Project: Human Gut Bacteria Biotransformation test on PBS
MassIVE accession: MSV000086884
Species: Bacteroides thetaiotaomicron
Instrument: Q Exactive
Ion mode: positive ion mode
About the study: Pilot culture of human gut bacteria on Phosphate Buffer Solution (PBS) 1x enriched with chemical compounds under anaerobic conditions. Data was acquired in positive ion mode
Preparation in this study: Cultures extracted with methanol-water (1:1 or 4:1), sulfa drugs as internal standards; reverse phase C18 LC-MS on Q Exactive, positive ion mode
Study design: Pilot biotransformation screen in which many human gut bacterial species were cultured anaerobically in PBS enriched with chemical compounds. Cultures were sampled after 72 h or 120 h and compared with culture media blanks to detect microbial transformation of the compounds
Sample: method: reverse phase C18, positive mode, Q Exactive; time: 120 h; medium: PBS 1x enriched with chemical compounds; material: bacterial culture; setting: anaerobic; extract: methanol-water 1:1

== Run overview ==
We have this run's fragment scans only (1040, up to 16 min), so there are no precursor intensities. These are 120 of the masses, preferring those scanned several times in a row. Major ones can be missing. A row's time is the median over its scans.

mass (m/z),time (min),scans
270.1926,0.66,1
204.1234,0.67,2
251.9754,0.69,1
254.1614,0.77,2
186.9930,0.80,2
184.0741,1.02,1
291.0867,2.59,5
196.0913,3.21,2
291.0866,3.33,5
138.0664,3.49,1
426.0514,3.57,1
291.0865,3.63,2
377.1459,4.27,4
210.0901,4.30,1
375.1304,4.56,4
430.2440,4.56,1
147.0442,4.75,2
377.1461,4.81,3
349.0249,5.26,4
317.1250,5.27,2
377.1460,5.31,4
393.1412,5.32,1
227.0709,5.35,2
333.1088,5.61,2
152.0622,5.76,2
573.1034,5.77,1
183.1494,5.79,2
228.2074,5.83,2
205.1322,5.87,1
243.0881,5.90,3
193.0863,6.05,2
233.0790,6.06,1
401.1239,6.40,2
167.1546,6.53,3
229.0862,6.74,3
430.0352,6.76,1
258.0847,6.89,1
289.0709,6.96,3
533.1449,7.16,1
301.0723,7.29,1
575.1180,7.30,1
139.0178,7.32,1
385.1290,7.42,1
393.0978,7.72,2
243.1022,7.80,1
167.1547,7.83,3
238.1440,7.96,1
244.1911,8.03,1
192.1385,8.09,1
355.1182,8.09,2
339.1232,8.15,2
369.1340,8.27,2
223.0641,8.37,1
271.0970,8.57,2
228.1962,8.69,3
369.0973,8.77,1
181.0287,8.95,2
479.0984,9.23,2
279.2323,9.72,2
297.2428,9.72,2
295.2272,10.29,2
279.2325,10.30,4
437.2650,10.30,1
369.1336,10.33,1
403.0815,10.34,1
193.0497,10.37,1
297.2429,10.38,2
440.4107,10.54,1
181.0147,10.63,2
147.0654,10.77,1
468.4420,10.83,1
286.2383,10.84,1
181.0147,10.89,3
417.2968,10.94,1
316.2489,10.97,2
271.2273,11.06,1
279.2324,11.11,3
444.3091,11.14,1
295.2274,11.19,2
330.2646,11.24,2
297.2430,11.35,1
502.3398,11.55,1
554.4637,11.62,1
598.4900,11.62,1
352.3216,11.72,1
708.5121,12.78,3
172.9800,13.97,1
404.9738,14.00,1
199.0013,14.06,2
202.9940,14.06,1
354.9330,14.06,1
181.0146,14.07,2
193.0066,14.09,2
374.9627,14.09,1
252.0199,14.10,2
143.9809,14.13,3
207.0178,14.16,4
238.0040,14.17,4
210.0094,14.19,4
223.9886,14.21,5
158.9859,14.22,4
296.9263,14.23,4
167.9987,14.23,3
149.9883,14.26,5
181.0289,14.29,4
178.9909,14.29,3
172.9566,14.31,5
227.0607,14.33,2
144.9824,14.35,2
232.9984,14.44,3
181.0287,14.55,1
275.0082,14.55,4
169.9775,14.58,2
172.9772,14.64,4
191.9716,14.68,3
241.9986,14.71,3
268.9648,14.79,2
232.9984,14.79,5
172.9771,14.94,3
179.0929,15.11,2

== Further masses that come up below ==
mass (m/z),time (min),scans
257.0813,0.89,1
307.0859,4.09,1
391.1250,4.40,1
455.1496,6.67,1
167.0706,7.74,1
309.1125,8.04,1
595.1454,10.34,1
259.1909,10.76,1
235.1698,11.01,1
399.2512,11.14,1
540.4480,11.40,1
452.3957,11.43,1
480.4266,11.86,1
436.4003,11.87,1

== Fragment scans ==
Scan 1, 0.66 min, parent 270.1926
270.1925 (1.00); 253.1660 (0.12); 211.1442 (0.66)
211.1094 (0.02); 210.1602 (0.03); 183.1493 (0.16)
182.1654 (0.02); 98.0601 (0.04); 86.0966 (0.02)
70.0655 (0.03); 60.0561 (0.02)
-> [M+H]+ of C12H23N5O2; a weak lead is cyclo(L-Leu-Arg), CC(C)CC1NC(=O)C(CCCNC(=N)N)NC1=O or something close to it. Class: Carboxylic acids and derivatives.
Fragment ions: m/z 270.1925 C12H24N5O2+ (precursor); m/z 253.1660 C12H21N4O2+ loss of NH3; m/z 211.1442 C11H19N2O2+ loss of CH5N3; m/z 183.1493 C10H19N2O+ loss of C2H5N3O; m/z 98.0601 C5H8NO+ loss of C7H16N4O; m/z 70.0655 C4H8N+
Structure candidates for C12H23N5O2 [M+H]+, most likely first: cyclo(L-Leu-Arg), CC(C)CC1NC(=O)C(CCCNC(=N)N)NC1=O, p=20%; CCC(C)C1NC(=O)C(CCCNC(=N)N)NC1=O (in silico), p=8%; not listed, p=72%

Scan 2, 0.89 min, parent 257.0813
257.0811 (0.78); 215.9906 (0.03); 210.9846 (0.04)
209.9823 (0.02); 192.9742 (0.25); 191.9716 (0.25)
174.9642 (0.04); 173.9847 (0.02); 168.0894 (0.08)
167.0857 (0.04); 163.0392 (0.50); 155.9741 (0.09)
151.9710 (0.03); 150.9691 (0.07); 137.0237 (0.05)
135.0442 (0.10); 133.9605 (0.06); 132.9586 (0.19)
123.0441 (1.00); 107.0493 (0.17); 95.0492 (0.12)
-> Dihydrodaidzein, O=C1c2ccc(O)cc2OCC1c1ccc(O)cc1 or a close isomer (C15H12O4, [M+H]+). Class: Isoflavonoids.
Fragment ions: m/z 257.0811 C15H13O4+ (precursor); m/z 167.0857 C13H11+ loss of C2H2O4; m/z 163.0392 C9H7O3+ loss of C6H6O; m/z 137.0237 C7H5O3+ loss of C8H8O; m/z 135.0442 C8H7O2+ loss of C7H6O2; m/z 123.0441 C7H7O2+ loss of C8H6O2; m/z 107.0493 C7H7O+ loss of C8H6O3; m/z 95.0492 C6H7O+ loss of C9H6O3
Structure candidates for C15H12O4 [M+H]+, most likely first: Dihydrodaidzein, O=C1c2ccc(O)cc2OCC1c1ccc(O)cc1, p=39%; 5-hydroxy-3-(4-hydroxyphenyl)-2,3-dihydrochromen-4-one, O=C1c2c(O)cccc2OCC1c1ccc(O)cc1, p=5%; not listed, p=56%

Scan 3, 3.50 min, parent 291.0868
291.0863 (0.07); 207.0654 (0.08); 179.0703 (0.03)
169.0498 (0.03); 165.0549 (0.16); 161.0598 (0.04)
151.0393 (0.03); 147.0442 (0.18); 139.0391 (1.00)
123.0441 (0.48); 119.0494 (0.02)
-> Neutral formula C15H14O6 ([M+H]+); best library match epicatechin, SMILES c1(C2Oc3cc(O)cc(O)c3CC2O)ccc(O)c(O)c1. The isomer 3`,4,4`,5,7-Pentahydroxyflavan (Oc1cc(O)c2c(c1)OC(c1ccc(O)c(O)c1)CC2O) fits about as well. Compound class: Phenylpropanoids and polyketides > Flavonoids.
Fragment ions: m/z 291.0863 C15H15O6+ (precursor); m/z 207.0654 C11H11O4+ loss of C4H4O2; m/z 179.0703 C10H11O3+ loss of C5H4O3; m/z 169.0498 C8H9O4+ loss of C7H6O2; m/z 165.0549 C9H9O3+ loss of C6H6O3; m/z 161.0598 C10H9O2+ loss of C5H6O4; m/z 151.0393 C8H7O3+ loss of C7H8O3; m/z 147.0442 C9H7O2+ loss of C6H8O4; m/z 139.0391 C7H7O3+ loss of C8H8O3; m/z 123.0441 C7H7O2+ loss of C8H8O4; m/z 119.0494 C8H7O+ loss of C7H8O5

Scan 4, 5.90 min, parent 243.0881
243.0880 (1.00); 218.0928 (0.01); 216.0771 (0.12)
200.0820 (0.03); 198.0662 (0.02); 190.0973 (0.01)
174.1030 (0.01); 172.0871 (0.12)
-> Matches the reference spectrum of lumichrome. Formula C12H10N4O2, ion [M+H]+, structure Oc1nc(O)nc2nc3cc(C)c(C)cc3nc12. Class: Pteridines and derivatives.
Fragment ions: m/z 243.0880 C12H11N4O2+ (precursor); m/z 216.0771 C11H10N3O2+ loss of HCN; m/z 200.0820 C11H10N3O+ loss of HNCO; m/z 198.0662 C11H8N3O+ loss of CH3NO; m/z 172.0871 C10H10N3+ loss of C2HNO2

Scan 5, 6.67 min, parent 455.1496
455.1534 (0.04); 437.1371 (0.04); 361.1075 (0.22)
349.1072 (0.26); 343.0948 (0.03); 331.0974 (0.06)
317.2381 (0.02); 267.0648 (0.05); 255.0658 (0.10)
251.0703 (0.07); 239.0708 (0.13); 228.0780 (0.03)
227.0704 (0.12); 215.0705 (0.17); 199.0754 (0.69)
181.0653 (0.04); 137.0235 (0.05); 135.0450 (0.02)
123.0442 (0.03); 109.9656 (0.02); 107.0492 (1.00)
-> epsilon-viniferin, C28H22O6, [M+H]+, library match (level 2). SMILES c1(C=Cc2cc(O)cc3c2C(c2cc(O)cc(O)c2)C(c2ccc(O)cc2)O3)ccc(O)cc1. (Phenylpropanoids and polyketides / 2-arylbenzofuran flavonoids).
Fragment ions: m/z 455.1534 C28H23O6+ (precursor); m/z 361.1075 C22H17O5+ loss of C6H6O; m/z 349.1072 C21H17O5+ loss of C7H6O; m/z 267.0648 C16H11O4+ loss of C12H12O2; m/z 255.0658 C15H11O4+; m/z 251.0703 C16H11O3+; m/z 239.0708 C15H11O3+; m/z 227.0704 C14H11O3+; m/z 215.0705 C13H11O3+; m/z 199.0754 C13H11O2+; m/z 137.0235 C7H5O3+; m/z 123.0442 C7H7O2+; m/z 107.0492 C7H7O+

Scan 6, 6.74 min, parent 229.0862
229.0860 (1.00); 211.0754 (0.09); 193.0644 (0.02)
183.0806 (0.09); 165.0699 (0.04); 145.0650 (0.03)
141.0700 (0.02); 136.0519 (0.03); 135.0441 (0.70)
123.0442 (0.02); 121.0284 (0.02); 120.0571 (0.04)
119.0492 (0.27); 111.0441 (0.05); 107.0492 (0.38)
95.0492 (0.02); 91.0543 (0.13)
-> [M+H]+ of C14H12O3, probably O=C1C=C(C=Cc2ccc(O)cc2)C=C(O)C1. Class: Stilbenes.
Fragment ions: m/z 229.0860 C14H13O3+ (precursor); m/z 211.0754 C14H11O2+ loss of H2O; m/z 183.0806 C13H11O+ loss of CH2O2; m/z 165.0699 C13H9+ loss of CH2O2 + H2O; m/z 145.0650 C10H9O+ loss of C4H4O2; m/z 135.0441 C8H7O2+ from *C=CC1=CC(=O)CC(O)=C1; m/z 119.0492 C8H7O+ from *C=Cc1ccc(O)cc1; m/z 111.0441 C6H7O2+ from *C1=CC(=O)CC(O)=C1; m/z 107.0492 C7H7O+ loss of C7H6O2; m/z 91.0543 C7H7+ benzyl/tropylium
Structure candidates for C14H12O3 [M+H]+, most likely first: O=C1C=C(C=Cc2ccc(O)cc2)C=C(O)C1, p=75%; not listed, p=25%

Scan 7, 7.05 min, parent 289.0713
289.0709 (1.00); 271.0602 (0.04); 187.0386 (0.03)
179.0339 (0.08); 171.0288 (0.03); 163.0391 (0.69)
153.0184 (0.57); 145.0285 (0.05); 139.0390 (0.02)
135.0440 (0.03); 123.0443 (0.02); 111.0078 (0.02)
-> Level 2: Eriodictyol | C15H12O6 | [M+H]+ | O=C1CC(c2ccc(O)c(O)c2)Oc2cc(O)cc(O)c21 Could also be O=C1c2cc(O)cc(O)c2OCC1c1ccc(O)c(O)c1. Compound class: Phenylpropanoids and polyketides / Flavonoids.
Fragment ions: m/z 289.0709 C15H13O6+ (precursor); m/z 271.0602 C15H11O5+ loss of H2O; m/z 187.0386 C11H7O3+ loss of C4H6O3; m/z 179.0339 C9H7O4+ loss of C6H6O2; m/z 171.0288 C7H7O5+ loss of C8H6O; m/z 163.0391 C9H7O3+ loss of C6H6O3; m/z 153.0184 C7H5O4+ loss of C8H8O2; m/z 145.0285 C9H5O2+ loss of C6H8O4; m/z 139.0390 C7H7O3+ loss of C8H6O3; m/z 135.0440 C8H7O2+ loss of C7H6O4; m/z 123.0443 C7H7O2+ loss of C8H6O4; m/z 111.0078 C5H3O3+ loss of C10H10O3

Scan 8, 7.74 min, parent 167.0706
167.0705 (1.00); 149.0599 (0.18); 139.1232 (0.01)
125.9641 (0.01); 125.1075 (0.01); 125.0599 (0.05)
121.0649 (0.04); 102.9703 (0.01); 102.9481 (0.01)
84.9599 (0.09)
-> [M+H]+ of C9H10O3, probably Paeonol, COc1ccc(C(C)=O)c(O)c1. Class: Organooxygen compounds.
Fragment ions: m/z 167.0705 C9H11O3+ (precursor); m/z 149.0599 C9H9O2+ loss of H2O; m/z 125.0599 C7H9O2+ loss of C2H2O; m/z 121.0649 C8H9O+ loss of CH2O2
Structure candidates for C9H10O3 [M+H]+, most likely first: Paeonol, COc1ccc(C(C)=O)c(O)c1, p=80%; 2'-Hydroxy-5'-methoxyacetophenone, COc1ccc(O)c(C(C)=O)c1, p=5%; COc1cccc(O)c1C(C)=O, p=3%; not listed, p=12%

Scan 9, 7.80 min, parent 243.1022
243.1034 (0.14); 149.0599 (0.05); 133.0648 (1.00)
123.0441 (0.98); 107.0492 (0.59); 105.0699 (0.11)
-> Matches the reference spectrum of Equol. Formula C15H14O3, ion [M+H]+, structure Oc1ccc(C2COc3cc(O)ccc3C2)cc1. Compound class: Phenylpropanoids and polyketides > Isoflavonoids.
Fragment ions: m/z 243.1034 C15H15O3+ (precursor); m/z 149.0599 C9H9O2+ from *C1COc2cc(O)ccc2C1; m/z 133.0648 C9H9O+ loss of C6H6O2; m/z 123.0441 C7H7O2+ loss of C8H8O; m/z 107.0492 C7H7O+ hydroxybenzyl; m/z 105.0699 C8H9+ loss of C7H6O3

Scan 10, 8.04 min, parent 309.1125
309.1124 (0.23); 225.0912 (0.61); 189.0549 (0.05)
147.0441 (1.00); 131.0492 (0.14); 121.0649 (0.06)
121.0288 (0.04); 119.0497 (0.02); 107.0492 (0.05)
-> C19H16O4, seen as [M+H]+. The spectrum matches Bisdemethoxycurcumin, O=C(C=Cc1ccc(O)cc1)CC(=O)C=Cc1ccc(O)cc1 (MSI level 2). The isomer 5-hydroxy-1,7-bis(4-hydroxyphenyl)hepta-1,4,6-trien-3-one (O=C(C=Cc1ccc(O)cc1)C=C(O)C=Cc1ccc(O)cc1) fits about as well. Class: Phenylpropanoids and polyketides / Diarylheptanoids.
Fragment ions: m/z 309.1124 C19H17O4+ (precursor); m/z 225.0912 C15H13O2+ loss of C4H4O2; m/z 189.0549 C11H9O3+ loss of C8H8O; m/z 147.0441 C9H7O2+ loss of C10H10O2; m/z 131.0492 C9H7O+ loss of C10H10O3; m/z 121.0649 C8H9O+ loss of C11H8O3; m/z 121.0288 C7H5O2+ loss of C12H12O2; m/z 119.0497 C8H7O+ loss of C11H10O3; m/z 107.0492 C7H7O+

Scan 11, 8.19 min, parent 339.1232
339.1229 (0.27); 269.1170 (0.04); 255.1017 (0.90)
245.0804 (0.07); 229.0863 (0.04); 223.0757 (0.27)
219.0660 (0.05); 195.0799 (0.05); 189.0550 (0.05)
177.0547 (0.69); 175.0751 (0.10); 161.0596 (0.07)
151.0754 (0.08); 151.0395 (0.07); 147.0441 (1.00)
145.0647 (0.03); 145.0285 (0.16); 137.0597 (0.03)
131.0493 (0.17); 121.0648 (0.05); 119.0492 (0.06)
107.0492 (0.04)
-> Demethoxycurcumin, C20H18O5, [M+H]+, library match (level 2). SMILES COc1cc(C=CC(=O)CC(=O)C=Cc2ccc(O)cc2)ccc1O. Class: Diarylheptanoids.
Fragment ions: m/z 339.1229 C20H19O5+ (precursor); m/z 269.1170 C17H17O3+ loss of C3H2O2; m/z 255.1017 C16H15O3+ loss of C4H4O2; m/z 229.0863 C14H13O3+ loss of C6H6O2; m/z 223.0757 C15H11O2+ loss of C5H8O3; m/z 219.0660 C12H11O4+ from *C(=O)CC(=O)C=Cc1ccc(O)c(OC)c1; m/z 195.0799 C14H11O+ loss of C6H8O4; m/z 189.0550 C11H9O3+ loss of C9H10O2; m/z 177.0547 C10H9O3+ feruloyl acylium; m/z 175.0751 C11H11O2+ loss of C9H8O3; m/z 161.0596 C10H9O2+ from *CC(=O)C=Cc1ccc(O)cc1; m/z 151.0754 C9H11O2+ loss of C11H8O3; m/z 151.0395 C8H7O3+ loss of C12H12O2; m/z 147.0441 C9H7O2+ coumaroyl acylium; m/z 145.0647 C10H9O+ loss of C10H10O4; m/z 145.0285 C9H5O2+ loss of C11H14O3; m/z 137.0597 C8H9O2+; m/z 131.0493 C9H7O+; m/z 121.0648 C8H9O+ from *C=Cc1ccc(O)cc1; m/z 119.0492 C8H7O+ from *C=Cc1ccc(O)cc1; m/z 107.0492 C7H7O+

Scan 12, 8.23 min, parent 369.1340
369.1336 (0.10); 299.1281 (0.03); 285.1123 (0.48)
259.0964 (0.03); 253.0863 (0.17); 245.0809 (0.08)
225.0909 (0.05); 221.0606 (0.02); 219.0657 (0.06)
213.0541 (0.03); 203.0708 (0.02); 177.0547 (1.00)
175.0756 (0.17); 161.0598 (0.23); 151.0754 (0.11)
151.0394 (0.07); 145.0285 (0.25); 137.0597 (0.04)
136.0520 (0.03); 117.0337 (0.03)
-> [M+H]+ of curcumin (C21H20O6); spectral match. COc1cc(C=CC(=O)CC(=O)C=Cc2ccc(O)c(OC)c2)ccc1O The spectrum does not separate it from COc1ccc(C=CC(=O)CC(=O)C=Cc2cccc(O)c2OC)cc1O. Class: Diarylheptanoids.
Fragment ions: m/z 369.1336 C21H21O6+ (precursor); m/z 299.1281 C18H19O4+ loss of C3H2O2; m/z 285.1123 C17H17O4+ loss of C4H4O2; m/z 259.0964 C15H15O4+ loss of C6H6O2; m/z 253.0863 C16H13O3+ loss of C5H8O3; m/z 245.0809 C14H13O4+ loss of C7H8O2; m/z 225.0909 C15H13O2+ loss of C6H8O4; m/z 221.0606 C15H9O2+ loss of C6H12O4; m/z 219.0657 C12H11O4+ loss of C9H10O2; m/z 213.0541 C13H9O3+ loss of C8H12O3; m/z 203.0708 C12H11O3+ loss of C9H10O3; m/z 177.0547 C10H9O3+ loss of C11H12O3; m/z 175.0756 C11H11O2+ loss of C10H10O4; m/z 161.0598 C10H9O2+; m/z 151.0754 C9H11O2+; m/z 151.0394 C8H7O3+; m/z 145.0285 C9H5O2+; m/z 137.0597 C8H9O2+; m/z 117.0337 C8H5O+

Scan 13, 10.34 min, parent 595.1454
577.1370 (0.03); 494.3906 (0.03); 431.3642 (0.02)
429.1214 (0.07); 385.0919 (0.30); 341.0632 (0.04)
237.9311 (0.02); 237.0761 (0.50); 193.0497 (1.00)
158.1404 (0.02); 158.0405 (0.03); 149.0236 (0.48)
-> [M+H]+ of C30H26O13; best candidate, uncertain: O=C(O)c1ccc(C(=O)OCCOC(=O)c2ccc(C(=O)OCCOC(=O)c3ccc(C(=O)OCCO)cc3)cc2)cc1.
Fragment ions: m/z 385.0919 C20H17O8+; m/z 237.0761 C12H13O5+; m/z 193.0497 C10H9O4+; m/z 149.0236 C8H5O3+
Structure candidates for C30H26O13 [M+H]+, most likely first: O=C(O)c1ccc(C(=O)OCCOC(=O)c2ccc(C(=O)OCCOC(=O)c3ccc(C(=O)OCCO)cc3)cc2)cc1, p=58%; not listed, p=42%

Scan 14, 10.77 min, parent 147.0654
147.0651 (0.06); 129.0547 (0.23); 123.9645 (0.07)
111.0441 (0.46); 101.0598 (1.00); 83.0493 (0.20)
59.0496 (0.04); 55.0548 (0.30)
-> [M+H]+ of adipic acid (C6H10O4); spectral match. O=C(O)CCCCC(=O)O. Compound class: Fatty Acyls.
Fragment ions: m/z 147.0651 C6H11O4+ (precursor); m/z 129.0547 C6H9O3+ loss of H2O; m/z 111.0441 C6H7O2+ loss of 2 H2O; m/z 101.0598 C5H9O2+ loss of CH2O2; m/z 83.0493 C5H7O+ loss of CH2O2 + H2O; m/z 59.0496 C3H7O+ loss of C3H4O3; m/z 55.0548 C4H7+ loss of C2H4O4

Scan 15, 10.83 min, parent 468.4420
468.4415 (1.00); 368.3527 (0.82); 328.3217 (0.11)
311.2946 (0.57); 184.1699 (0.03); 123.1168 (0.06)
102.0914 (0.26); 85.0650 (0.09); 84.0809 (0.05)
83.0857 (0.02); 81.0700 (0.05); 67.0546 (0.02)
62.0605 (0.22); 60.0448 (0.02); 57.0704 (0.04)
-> [M+H]+ of C29H57NO3; probably CCCCCCCCCCCCCCCCCC(=O)OCCN1C(C)(C)CC(O)CC1(C)C or a near isomer. Class: Fatty Acyls.
Fragment ions: m/z 468.4415 C29H58NO3+ (precursor); m/z 368.3527 C23H46NO2+ loss of C6H12O; m/z 328.3217 C20H42NO2+ loss of C9H16O; m/z 311.2946 C20H39O2+ loss of C9H19NO; m/z 123.1168 C9H15+; m/z 102.0914 C5H12NO+; m/z 85.0650 C5H9O+; m/z 84.0809 C5H10N+; m/z 81.0700 C6H9+; m/z 62.0605 C2H8NO+; m/z 57.0704 C4H9+

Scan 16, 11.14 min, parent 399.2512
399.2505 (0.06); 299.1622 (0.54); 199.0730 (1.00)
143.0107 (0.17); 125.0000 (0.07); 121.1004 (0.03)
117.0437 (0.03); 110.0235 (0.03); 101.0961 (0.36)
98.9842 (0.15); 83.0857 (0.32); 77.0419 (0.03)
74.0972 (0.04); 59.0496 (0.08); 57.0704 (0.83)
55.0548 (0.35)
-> C18H39O7P, seen as [M+H]+; assigned to Tri(butoxyethyl)phosphate, CCCCOCCOP(=O)(OCCOCCCC)OCCOCCCC. Class: Organic phosphoric acids and derivatives.
Fragment ions: m/z 399.2505 C18H40O7P+ (precursor); m/z 299.1622 C12H28O6P+ from *OP(=O)(OCCOCCCC)OCCOCCCC; m/z 199.0730 C6H16O5P+; m/z 143.0107 C2H8O5P+; m/z 125.0000 C2H6O4P+; m/z 101.0961 C6H13O+ from *CCOCCCC; m/z 98.9842 H4O4P+; m/z 83.0857 C6H11+; m/z 59.0496 C3H7O+; m/z 57.0704 C4H9+ from *CCCC; m/z 55.0548 C4H7+
Structure candidates for C18H39O7P [M+H]+, most likely first: Tri(butoxyethyl)phosphate, CCCCOCCOP(=O)(OCCOCCCC)OCCOCCCC, p=97%; not listed, p=3%

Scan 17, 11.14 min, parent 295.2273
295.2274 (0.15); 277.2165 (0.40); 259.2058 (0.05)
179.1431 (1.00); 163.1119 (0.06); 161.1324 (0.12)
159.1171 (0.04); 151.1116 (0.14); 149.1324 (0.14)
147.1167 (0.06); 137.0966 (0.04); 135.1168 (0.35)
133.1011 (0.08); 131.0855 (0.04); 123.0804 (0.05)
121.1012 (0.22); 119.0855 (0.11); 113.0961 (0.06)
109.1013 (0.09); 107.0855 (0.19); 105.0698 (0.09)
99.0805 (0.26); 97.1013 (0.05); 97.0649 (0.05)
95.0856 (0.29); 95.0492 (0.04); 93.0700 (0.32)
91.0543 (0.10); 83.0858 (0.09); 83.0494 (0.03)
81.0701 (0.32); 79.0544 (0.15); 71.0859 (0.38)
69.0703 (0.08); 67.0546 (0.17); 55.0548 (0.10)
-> C18H30O3, seen as [M+H]+: FA 18:3;O. The places of the oxygens and of any double bond are not determined. (fatty acid).
Fragment ions: m/z 295.2274 C18H31O3+ (precursor); m/z 277.2165 C18H29O2+ loss of H2O; m/z 179.1431 C12H19O+ loss of C6H12O2; m/z 163.1119 C11H15O+ loss of C7H16O2; m/z 161.1324 C12H17+ loss of C6H14O3; m/z 159.1171 C12H15+; m/z 151.1116 C10H15O+ loss of C8H16O2; m/z 149.1324 C11H17+ loss of C7H14O3; m/z 147.1167 C11H15+ loss of C7H16O3; m/z 137.0966 C9H13O+ loss of C9H18O2; m/z 135.1168 C10H15+ loss of C8H16O3; m/z 133.1011 C10H13+ loss of C8H18O3; m/z 131.0855 C10H11+; m/z 121.1012 C9H13+ loss of C9H18O3; m/z 119.0855 C9H11+ loss of C9H20O3; m/z 109.1013 C8H13+ loss of C10H18O3; m/z 107.0855 C8H11+ loss of C10H20O3; m/z 105.0698 C8H9+ loss of C10H22O3; m/z 99.0805 C6H11O+ loss of C12H20O2; m/z 97.1013 C7H13+ loss of C11H18O3; m/z 97.0649 C6H9O+ loss of C12H22O2; m/z 95.0856 C7H11+; m/z 95.0492 C6H7O+; m/z 93.0700 C7H9+; m/z 91.0543 C7H7+; m/z 83.0858 C6H11+; m/z 83.0494 C5H7O+; m/z 81.0701 C6H9+; m/z 79.0544 C6H7+; m/z 71.0859 C5H11+; m/z 69.0703 C5H9+; m/z 67.0546 C5H7+; m/z 55.0548 C4H7+

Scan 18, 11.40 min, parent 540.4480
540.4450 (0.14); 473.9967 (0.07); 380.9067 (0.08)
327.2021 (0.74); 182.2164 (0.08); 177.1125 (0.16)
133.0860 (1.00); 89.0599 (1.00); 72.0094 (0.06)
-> [M+NH4]+ of C28H58O8; a weak lead is CCCCCCCCCCCCCCOCCOCCOCCOCCOCCOCCOCCO or something close to it. Class: Organooxygen compounds.
Fragment ions: m/z 540.4450 C28H62NO8+ (precursor); m/z 327.2021 C14H31O8+

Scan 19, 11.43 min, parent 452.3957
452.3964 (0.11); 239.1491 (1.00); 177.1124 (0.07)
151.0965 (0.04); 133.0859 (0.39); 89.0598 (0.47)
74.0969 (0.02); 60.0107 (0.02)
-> [M+NH4]+ of C24H50O6; probably CCCCCCCCCCCCCCOCCOCCOCCOCCOCCO or a near isomer. Class: Organooxygen compounds.
Fragment ions: m/z 452.3964 C24H54NO6+ (precursor); m/z 239.1491 C10H23O6+; m/z 151.0965 C6H15O4+

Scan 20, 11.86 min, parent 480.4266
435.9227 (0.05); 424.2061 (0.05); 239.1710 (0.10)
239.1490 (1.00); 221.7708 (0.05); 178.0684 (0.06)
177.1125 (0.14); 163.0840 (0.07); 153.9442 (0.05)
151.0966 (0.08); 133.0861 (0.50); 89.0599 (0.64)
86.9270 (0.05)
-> [M+NH4]+ of C26H54O6; a weak lead is 2-[2-[2-[2-(2-hexadecoxyethoxy)ethoxy]ethoxy]ethoxy]ethanol, CCCCCCCCCCCCCCCCOCCOCCOCCOCCOCCO or something close to it. Class: Organooxygen compounds.
Fragment ions: m/z 239.1490 C10H23O6+; m/z 151.0966 C6H15O4+

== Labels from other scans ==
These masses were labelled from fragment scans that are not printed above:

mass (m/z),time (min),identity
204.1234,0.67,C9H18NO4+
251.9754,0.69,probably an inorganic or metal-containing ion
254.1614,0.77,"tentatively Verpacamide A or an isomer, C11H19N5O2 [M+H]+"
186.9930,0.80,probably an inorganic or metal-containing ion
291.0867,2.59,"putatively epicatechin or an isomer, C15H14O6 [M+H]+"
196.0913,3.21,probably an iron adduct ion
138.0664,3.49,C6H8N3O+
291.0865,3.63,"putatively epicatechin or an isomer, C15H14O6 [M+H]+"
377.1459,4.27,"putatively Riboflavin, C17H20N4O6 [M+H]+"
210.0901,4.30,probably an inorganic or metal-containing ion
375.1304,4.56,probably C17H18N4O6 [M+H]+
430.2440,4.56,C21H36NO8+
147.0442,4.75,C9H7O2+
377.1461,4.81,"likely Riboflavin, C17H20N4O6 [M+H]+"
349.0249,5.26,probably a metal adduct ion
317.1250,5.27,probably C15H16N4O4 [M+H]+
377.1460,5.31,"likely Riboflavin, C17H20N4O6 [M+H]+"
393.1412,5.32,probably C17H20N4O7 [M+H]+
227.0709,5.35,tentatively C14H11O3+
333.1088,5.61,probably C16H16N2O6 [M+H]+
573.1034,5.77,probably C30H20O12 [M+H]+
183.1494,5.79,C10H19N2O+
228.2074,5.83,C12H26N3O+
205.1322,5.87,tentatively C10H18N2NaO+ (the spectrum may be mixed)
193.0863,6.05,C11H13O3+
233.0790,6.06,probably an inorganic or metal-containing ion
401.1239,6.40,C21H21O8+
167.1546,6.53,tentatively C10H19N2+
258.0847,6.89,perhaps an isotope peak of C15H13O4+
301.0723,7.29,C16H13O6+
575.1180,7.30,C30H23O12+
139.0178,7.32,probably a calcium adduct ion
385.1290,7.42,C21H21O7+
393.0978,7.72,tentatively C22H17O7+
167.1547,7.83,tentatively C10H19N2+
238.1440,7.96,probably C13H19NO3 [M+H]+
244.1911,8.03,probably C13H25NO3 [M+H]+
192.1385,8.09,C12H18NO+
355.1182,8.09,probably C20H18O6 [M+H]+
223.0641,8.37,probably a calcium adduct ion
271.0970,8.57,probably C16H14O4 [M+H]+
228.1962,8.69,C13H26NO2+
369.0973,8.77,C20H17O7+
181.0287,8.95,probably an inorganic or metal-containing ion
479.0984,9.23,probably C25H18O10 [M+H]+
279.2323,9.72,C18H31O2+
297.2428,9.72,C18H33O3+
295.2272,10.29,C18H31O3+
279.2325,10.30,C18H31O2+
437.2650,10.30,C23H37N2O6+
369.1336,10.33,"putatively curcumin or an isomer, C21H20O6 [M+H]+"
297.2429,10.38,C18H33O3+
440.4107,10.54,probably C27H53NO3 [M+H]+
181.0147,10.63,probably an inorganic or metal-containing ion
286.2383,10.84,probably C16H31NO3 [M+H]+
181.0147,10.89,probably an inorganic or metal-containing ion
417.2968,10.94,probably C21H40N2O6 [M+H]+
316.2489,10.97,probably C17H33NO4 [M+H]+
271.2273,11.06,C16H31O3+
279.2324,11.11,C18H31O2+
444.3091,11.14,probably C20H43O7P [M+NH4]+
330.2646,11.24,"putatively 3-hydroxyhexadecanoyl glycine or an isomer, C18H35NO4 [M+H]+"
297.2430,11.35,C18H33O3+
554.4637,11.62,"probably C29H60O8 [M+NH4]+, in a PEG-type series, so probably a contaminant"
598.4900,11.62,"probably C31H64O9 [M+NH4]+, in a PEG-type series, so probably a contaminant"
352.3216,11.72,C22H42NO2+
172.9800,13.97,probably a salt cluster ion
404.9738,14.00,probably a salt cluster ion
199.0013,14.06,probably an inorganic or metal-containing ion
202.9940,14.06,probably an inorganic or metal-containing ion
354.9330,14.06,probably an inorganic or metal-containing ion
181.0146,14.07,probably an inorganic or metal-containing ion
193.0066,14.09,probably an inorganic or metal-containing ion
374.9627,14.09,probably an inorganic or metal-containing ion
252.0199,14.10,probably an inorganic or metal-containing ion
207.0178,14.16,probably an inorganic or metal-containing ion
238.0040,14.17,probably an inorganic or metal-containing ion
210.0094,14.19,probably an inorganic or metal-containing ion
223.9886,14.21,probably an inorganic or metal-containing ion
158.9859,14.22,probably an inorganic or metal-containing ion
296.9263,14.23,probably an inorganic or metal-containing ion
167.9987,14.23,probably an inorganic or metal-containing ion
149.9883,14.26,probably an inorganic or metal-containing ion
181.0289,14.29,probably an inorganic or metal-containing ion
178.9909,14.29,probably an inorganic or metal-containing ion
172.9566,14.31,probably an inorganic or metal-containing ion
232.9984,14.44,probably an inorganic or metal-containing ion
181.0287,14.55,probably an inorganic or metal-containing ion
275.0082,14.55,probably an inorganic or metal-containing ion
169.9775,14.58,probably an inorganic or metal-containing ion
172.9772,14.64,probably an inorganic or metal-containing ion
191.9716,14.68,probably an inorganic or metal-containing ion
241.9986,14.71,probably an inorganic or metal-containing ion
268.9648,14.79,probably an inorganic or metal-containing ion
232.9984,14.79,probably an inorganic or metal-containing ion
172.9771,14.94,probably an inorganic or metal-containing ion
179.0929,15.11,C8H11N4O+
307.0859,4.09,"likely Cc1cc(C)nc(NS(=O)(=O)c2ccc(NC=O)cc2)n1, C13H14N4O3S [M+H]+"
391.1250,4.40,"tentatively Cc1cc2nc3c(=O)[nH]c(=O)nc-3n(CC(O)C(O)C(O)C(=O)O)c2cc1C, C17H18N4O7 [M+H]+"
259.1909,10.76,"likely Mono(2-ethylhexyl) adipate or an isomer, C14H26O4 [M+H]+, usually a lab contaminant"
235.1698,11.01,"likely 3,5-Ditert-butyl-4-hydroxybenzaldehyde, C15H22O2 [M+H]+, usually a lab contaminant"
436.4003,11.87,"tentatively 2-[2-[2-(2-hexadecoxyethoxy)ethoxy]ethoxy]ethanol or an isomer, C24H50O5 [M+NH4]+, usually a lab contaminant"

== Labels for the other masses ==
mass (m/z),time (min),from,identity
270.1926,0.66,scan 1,"tentatively cyclo(L-Leu-Arg) or an isomer, C12H23N5O2 [M+H]+"
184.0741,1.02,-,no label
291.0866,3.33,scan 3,"putatively epicatechin or an isomer, C15H14O6 [M+H]+"
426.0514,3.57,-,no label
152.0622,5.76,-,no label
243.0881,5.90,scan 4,"putatively lumichrome, C12H10N4O2 [M+H]+"
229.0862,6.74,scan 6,"likely O=C1C=C(C=Cc2ccc(O)cc2)C=C(O)C1, C14H12O3 [M+H]+"
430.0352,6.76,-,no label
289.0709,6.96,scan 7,"putatively Eriodictyol or an isomer, C15H12O6 [M+H]+"
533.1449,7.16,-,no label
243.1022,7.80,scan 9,"putatively Equol, C15H14O3 [M+H]+"
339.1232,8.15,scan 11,"putatively Demethoxycurcumin, C20H18O5 [M+H]+"
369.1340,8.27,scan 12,"putatively curcumin or an isomer, C21H20O6 [M+H]+"
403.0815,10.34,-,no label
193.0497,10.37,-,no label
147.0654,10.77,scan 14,"putatively adipic acid, C6H10O4 [M+H]+"
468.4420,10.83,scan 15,"likely CCCCCCCCCCCCCCCCCC(=O)OCCN1C(C)(C)CC(O)CC1(C)C or an isomer, C29H57NO3 [M+H]+, usually a lab contaminant"
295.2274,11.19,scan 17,"putatively FA 18:3;O, C18H30O3 [M+H]+"
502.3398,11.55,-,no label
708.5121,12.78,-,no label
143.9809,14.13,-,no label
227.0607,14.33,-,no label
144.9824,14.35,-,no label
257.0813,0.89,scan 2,"Dihydrodaidzein or an isomer, C15H12O4 [M+H]+"
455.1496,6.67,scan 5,"putatively epsilon-viniferin, C28H22O6 [M+H]+"
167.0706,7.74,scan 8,"likely Paeonol, C9H10O3 [M+H]+"
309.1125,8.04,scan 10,"putatively Bisdemethoxycurcumin or an isomer, C19H16O4 [M+H]+"
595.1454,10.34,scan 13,"tentatively O=C(O)c1ccc(C(=O)OCCOC(=O)c2ccc(C(=O)OCCOC(=O)c3ccc(C(=O)OCCO)cc3)cc2)cc1, C30H26O13 [M+H]+, usually a lab contaminant"
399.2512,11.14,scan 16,"Tri(butoxyethyl)phosphate, C18H39O7P [M+H]+, usually a lab contaminant"
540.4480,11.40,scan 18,"tentatively CCCCCCCCCCCCCCOCCOCCOCCOCCOCCOCCOCCO or an isomer, C28H58O8 [M+NH4]+, usually a lab contaminant"
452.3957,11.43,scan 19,"likely CCCCCCCCCCCCCCOCCOCCOCCOCCOCCO or an isomer, C24H50O6 [M+NH4]+, usually a lab contaminant"
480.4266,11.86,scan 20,"tentatively 2-[2-[2-[2-(2-hexadecoxyethoxy)ethoxy]ethoxy]ethoxy]ethanol or an isomer, C26H54O6 [M+NH4]+, usually a lab contaminant"

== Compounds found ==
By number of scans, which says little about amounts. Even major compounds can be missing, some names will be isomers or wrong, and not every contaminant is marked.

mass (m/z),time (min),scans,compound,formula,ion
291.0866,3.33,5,putatively epicatechin or an isomer,C15H14O6,[M+H]+
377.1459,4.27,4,putatively Riboflavin,C17H20N4O6,[M+H]+
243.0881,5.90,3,putatively lumichrome,C12H10N4O2,[M+H]+
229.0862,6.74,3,likely O=C1C=C(C=Cc2ccc(O)cc2)C=C(O)C1,C14H12O3,[M+H]+
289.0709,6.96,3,putatively Eriodictyol or an isomer,C15H12O6,[M+H]+
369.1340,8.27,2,putatively curcumin or an isomer,C21H20O6,[M+H]+
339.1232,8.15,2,putatively Demethoxycurcumin,C20H18O5,[M+H]+
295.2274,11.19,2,putatively FA 18:3;O,C18H30O3,[M+H]+
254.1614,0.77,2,tentatively Verpacamide A or an isomer,C11H19N5O2,[M+H]+
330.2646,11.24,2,putatively 3-hydroxyhexadecanoyl glycine or an isomer,C18H35NO4,[M+H]+
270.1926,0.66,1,tentatively cyclo(L-Leu-Arg) or an isomer,C12H23N5O2,[M+H]+
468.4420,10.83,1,"likely CCCCCCCCCCCCCCCCCC(=O)OCCN1C(C)(C)CC(O)CC1(C)C or an isomer, usually a lab contaminant",C29H57NO3,[M+H]+
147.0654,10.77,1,putatively adipic acid,C6H10O4,[M+H]+
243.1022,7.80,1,putatively Equol,C15H14O3,[M+H]+
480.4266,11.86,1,"tentatively 2-[2-[2-[2-(2-hexadecoxyethoxy)ethoxy]ethoxy]ethoxy]ethanol or an isomer, usually a lab contaminant",C26H54O6,[M+NH4]+
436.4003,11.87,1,"tentatively 2-[2-[2-(2-hexadecoxyethoxy)ethoxy]ethoxy]ethanol or an isomer, usually a lab contaminant",C24H50O5,[M+NH4]+
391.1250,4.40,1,tentatively Cc1cc2nc3c(=O)[nH]c(=O)nc-3n(CC(O)C(O)C(O)C(=O)O)c2cc1C,C17H18N4O7,[M+H]+
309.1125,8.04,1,putatively Bisdemethoxycurcumin or an isomer,C19H16O4,[M+H]+
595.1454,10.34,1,"tentatively O=C(O)c1ccc(C(=O)OCCOC(=O)c2ccc(C(=O)OCCOC(=O)c3ccc(C(=O)OCCO)cc3)cc2)cc1, usually a lab contaminant",C30H26O13,[M+H]+
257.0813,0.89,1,Dihydrodaidzein or an isomer,C15H12O4,[M+H]+
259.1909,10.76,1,"likely Mono(2-ethylhexyl) adipate or an isomer, usually a lab contaminant",C14H26O4,[M+H]+
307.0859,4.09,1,likely Cc1cc(C)nc(NS(=O)(=O)c2ccc(NC=O)cc2)n1,C13H14N4O3S,[M+H]+
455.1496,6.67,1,putatively epsilon-viniferin,C28H22O6,[M+H]+
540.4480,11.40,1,"tentatively CCCCCCCCCCCCCCOCCOCCOCCOCCOCCOCCOCCO or an isomer, usually a lab contaminant",C28H58O8,[M+NH4]+
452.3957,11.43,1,"likely CCCCCCCCCCCCCCOCCOCCOCCOCCOCCO or an isomer, usually a lab contaminant",C24H50O6,[M+NH4]+
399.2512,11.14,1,"Tri(butoxyethyl)phosphate, usually a lab contaminant",C18H39O7P,[M+H]+
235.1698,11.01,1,"likely 3,5-Ditert-butyl-4-hydroxybenzaldehyde, usually a lab contaminant",C15H22O2,[M+H]+
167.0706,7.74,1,likely Paeonol,C9H10O3,[M+H]+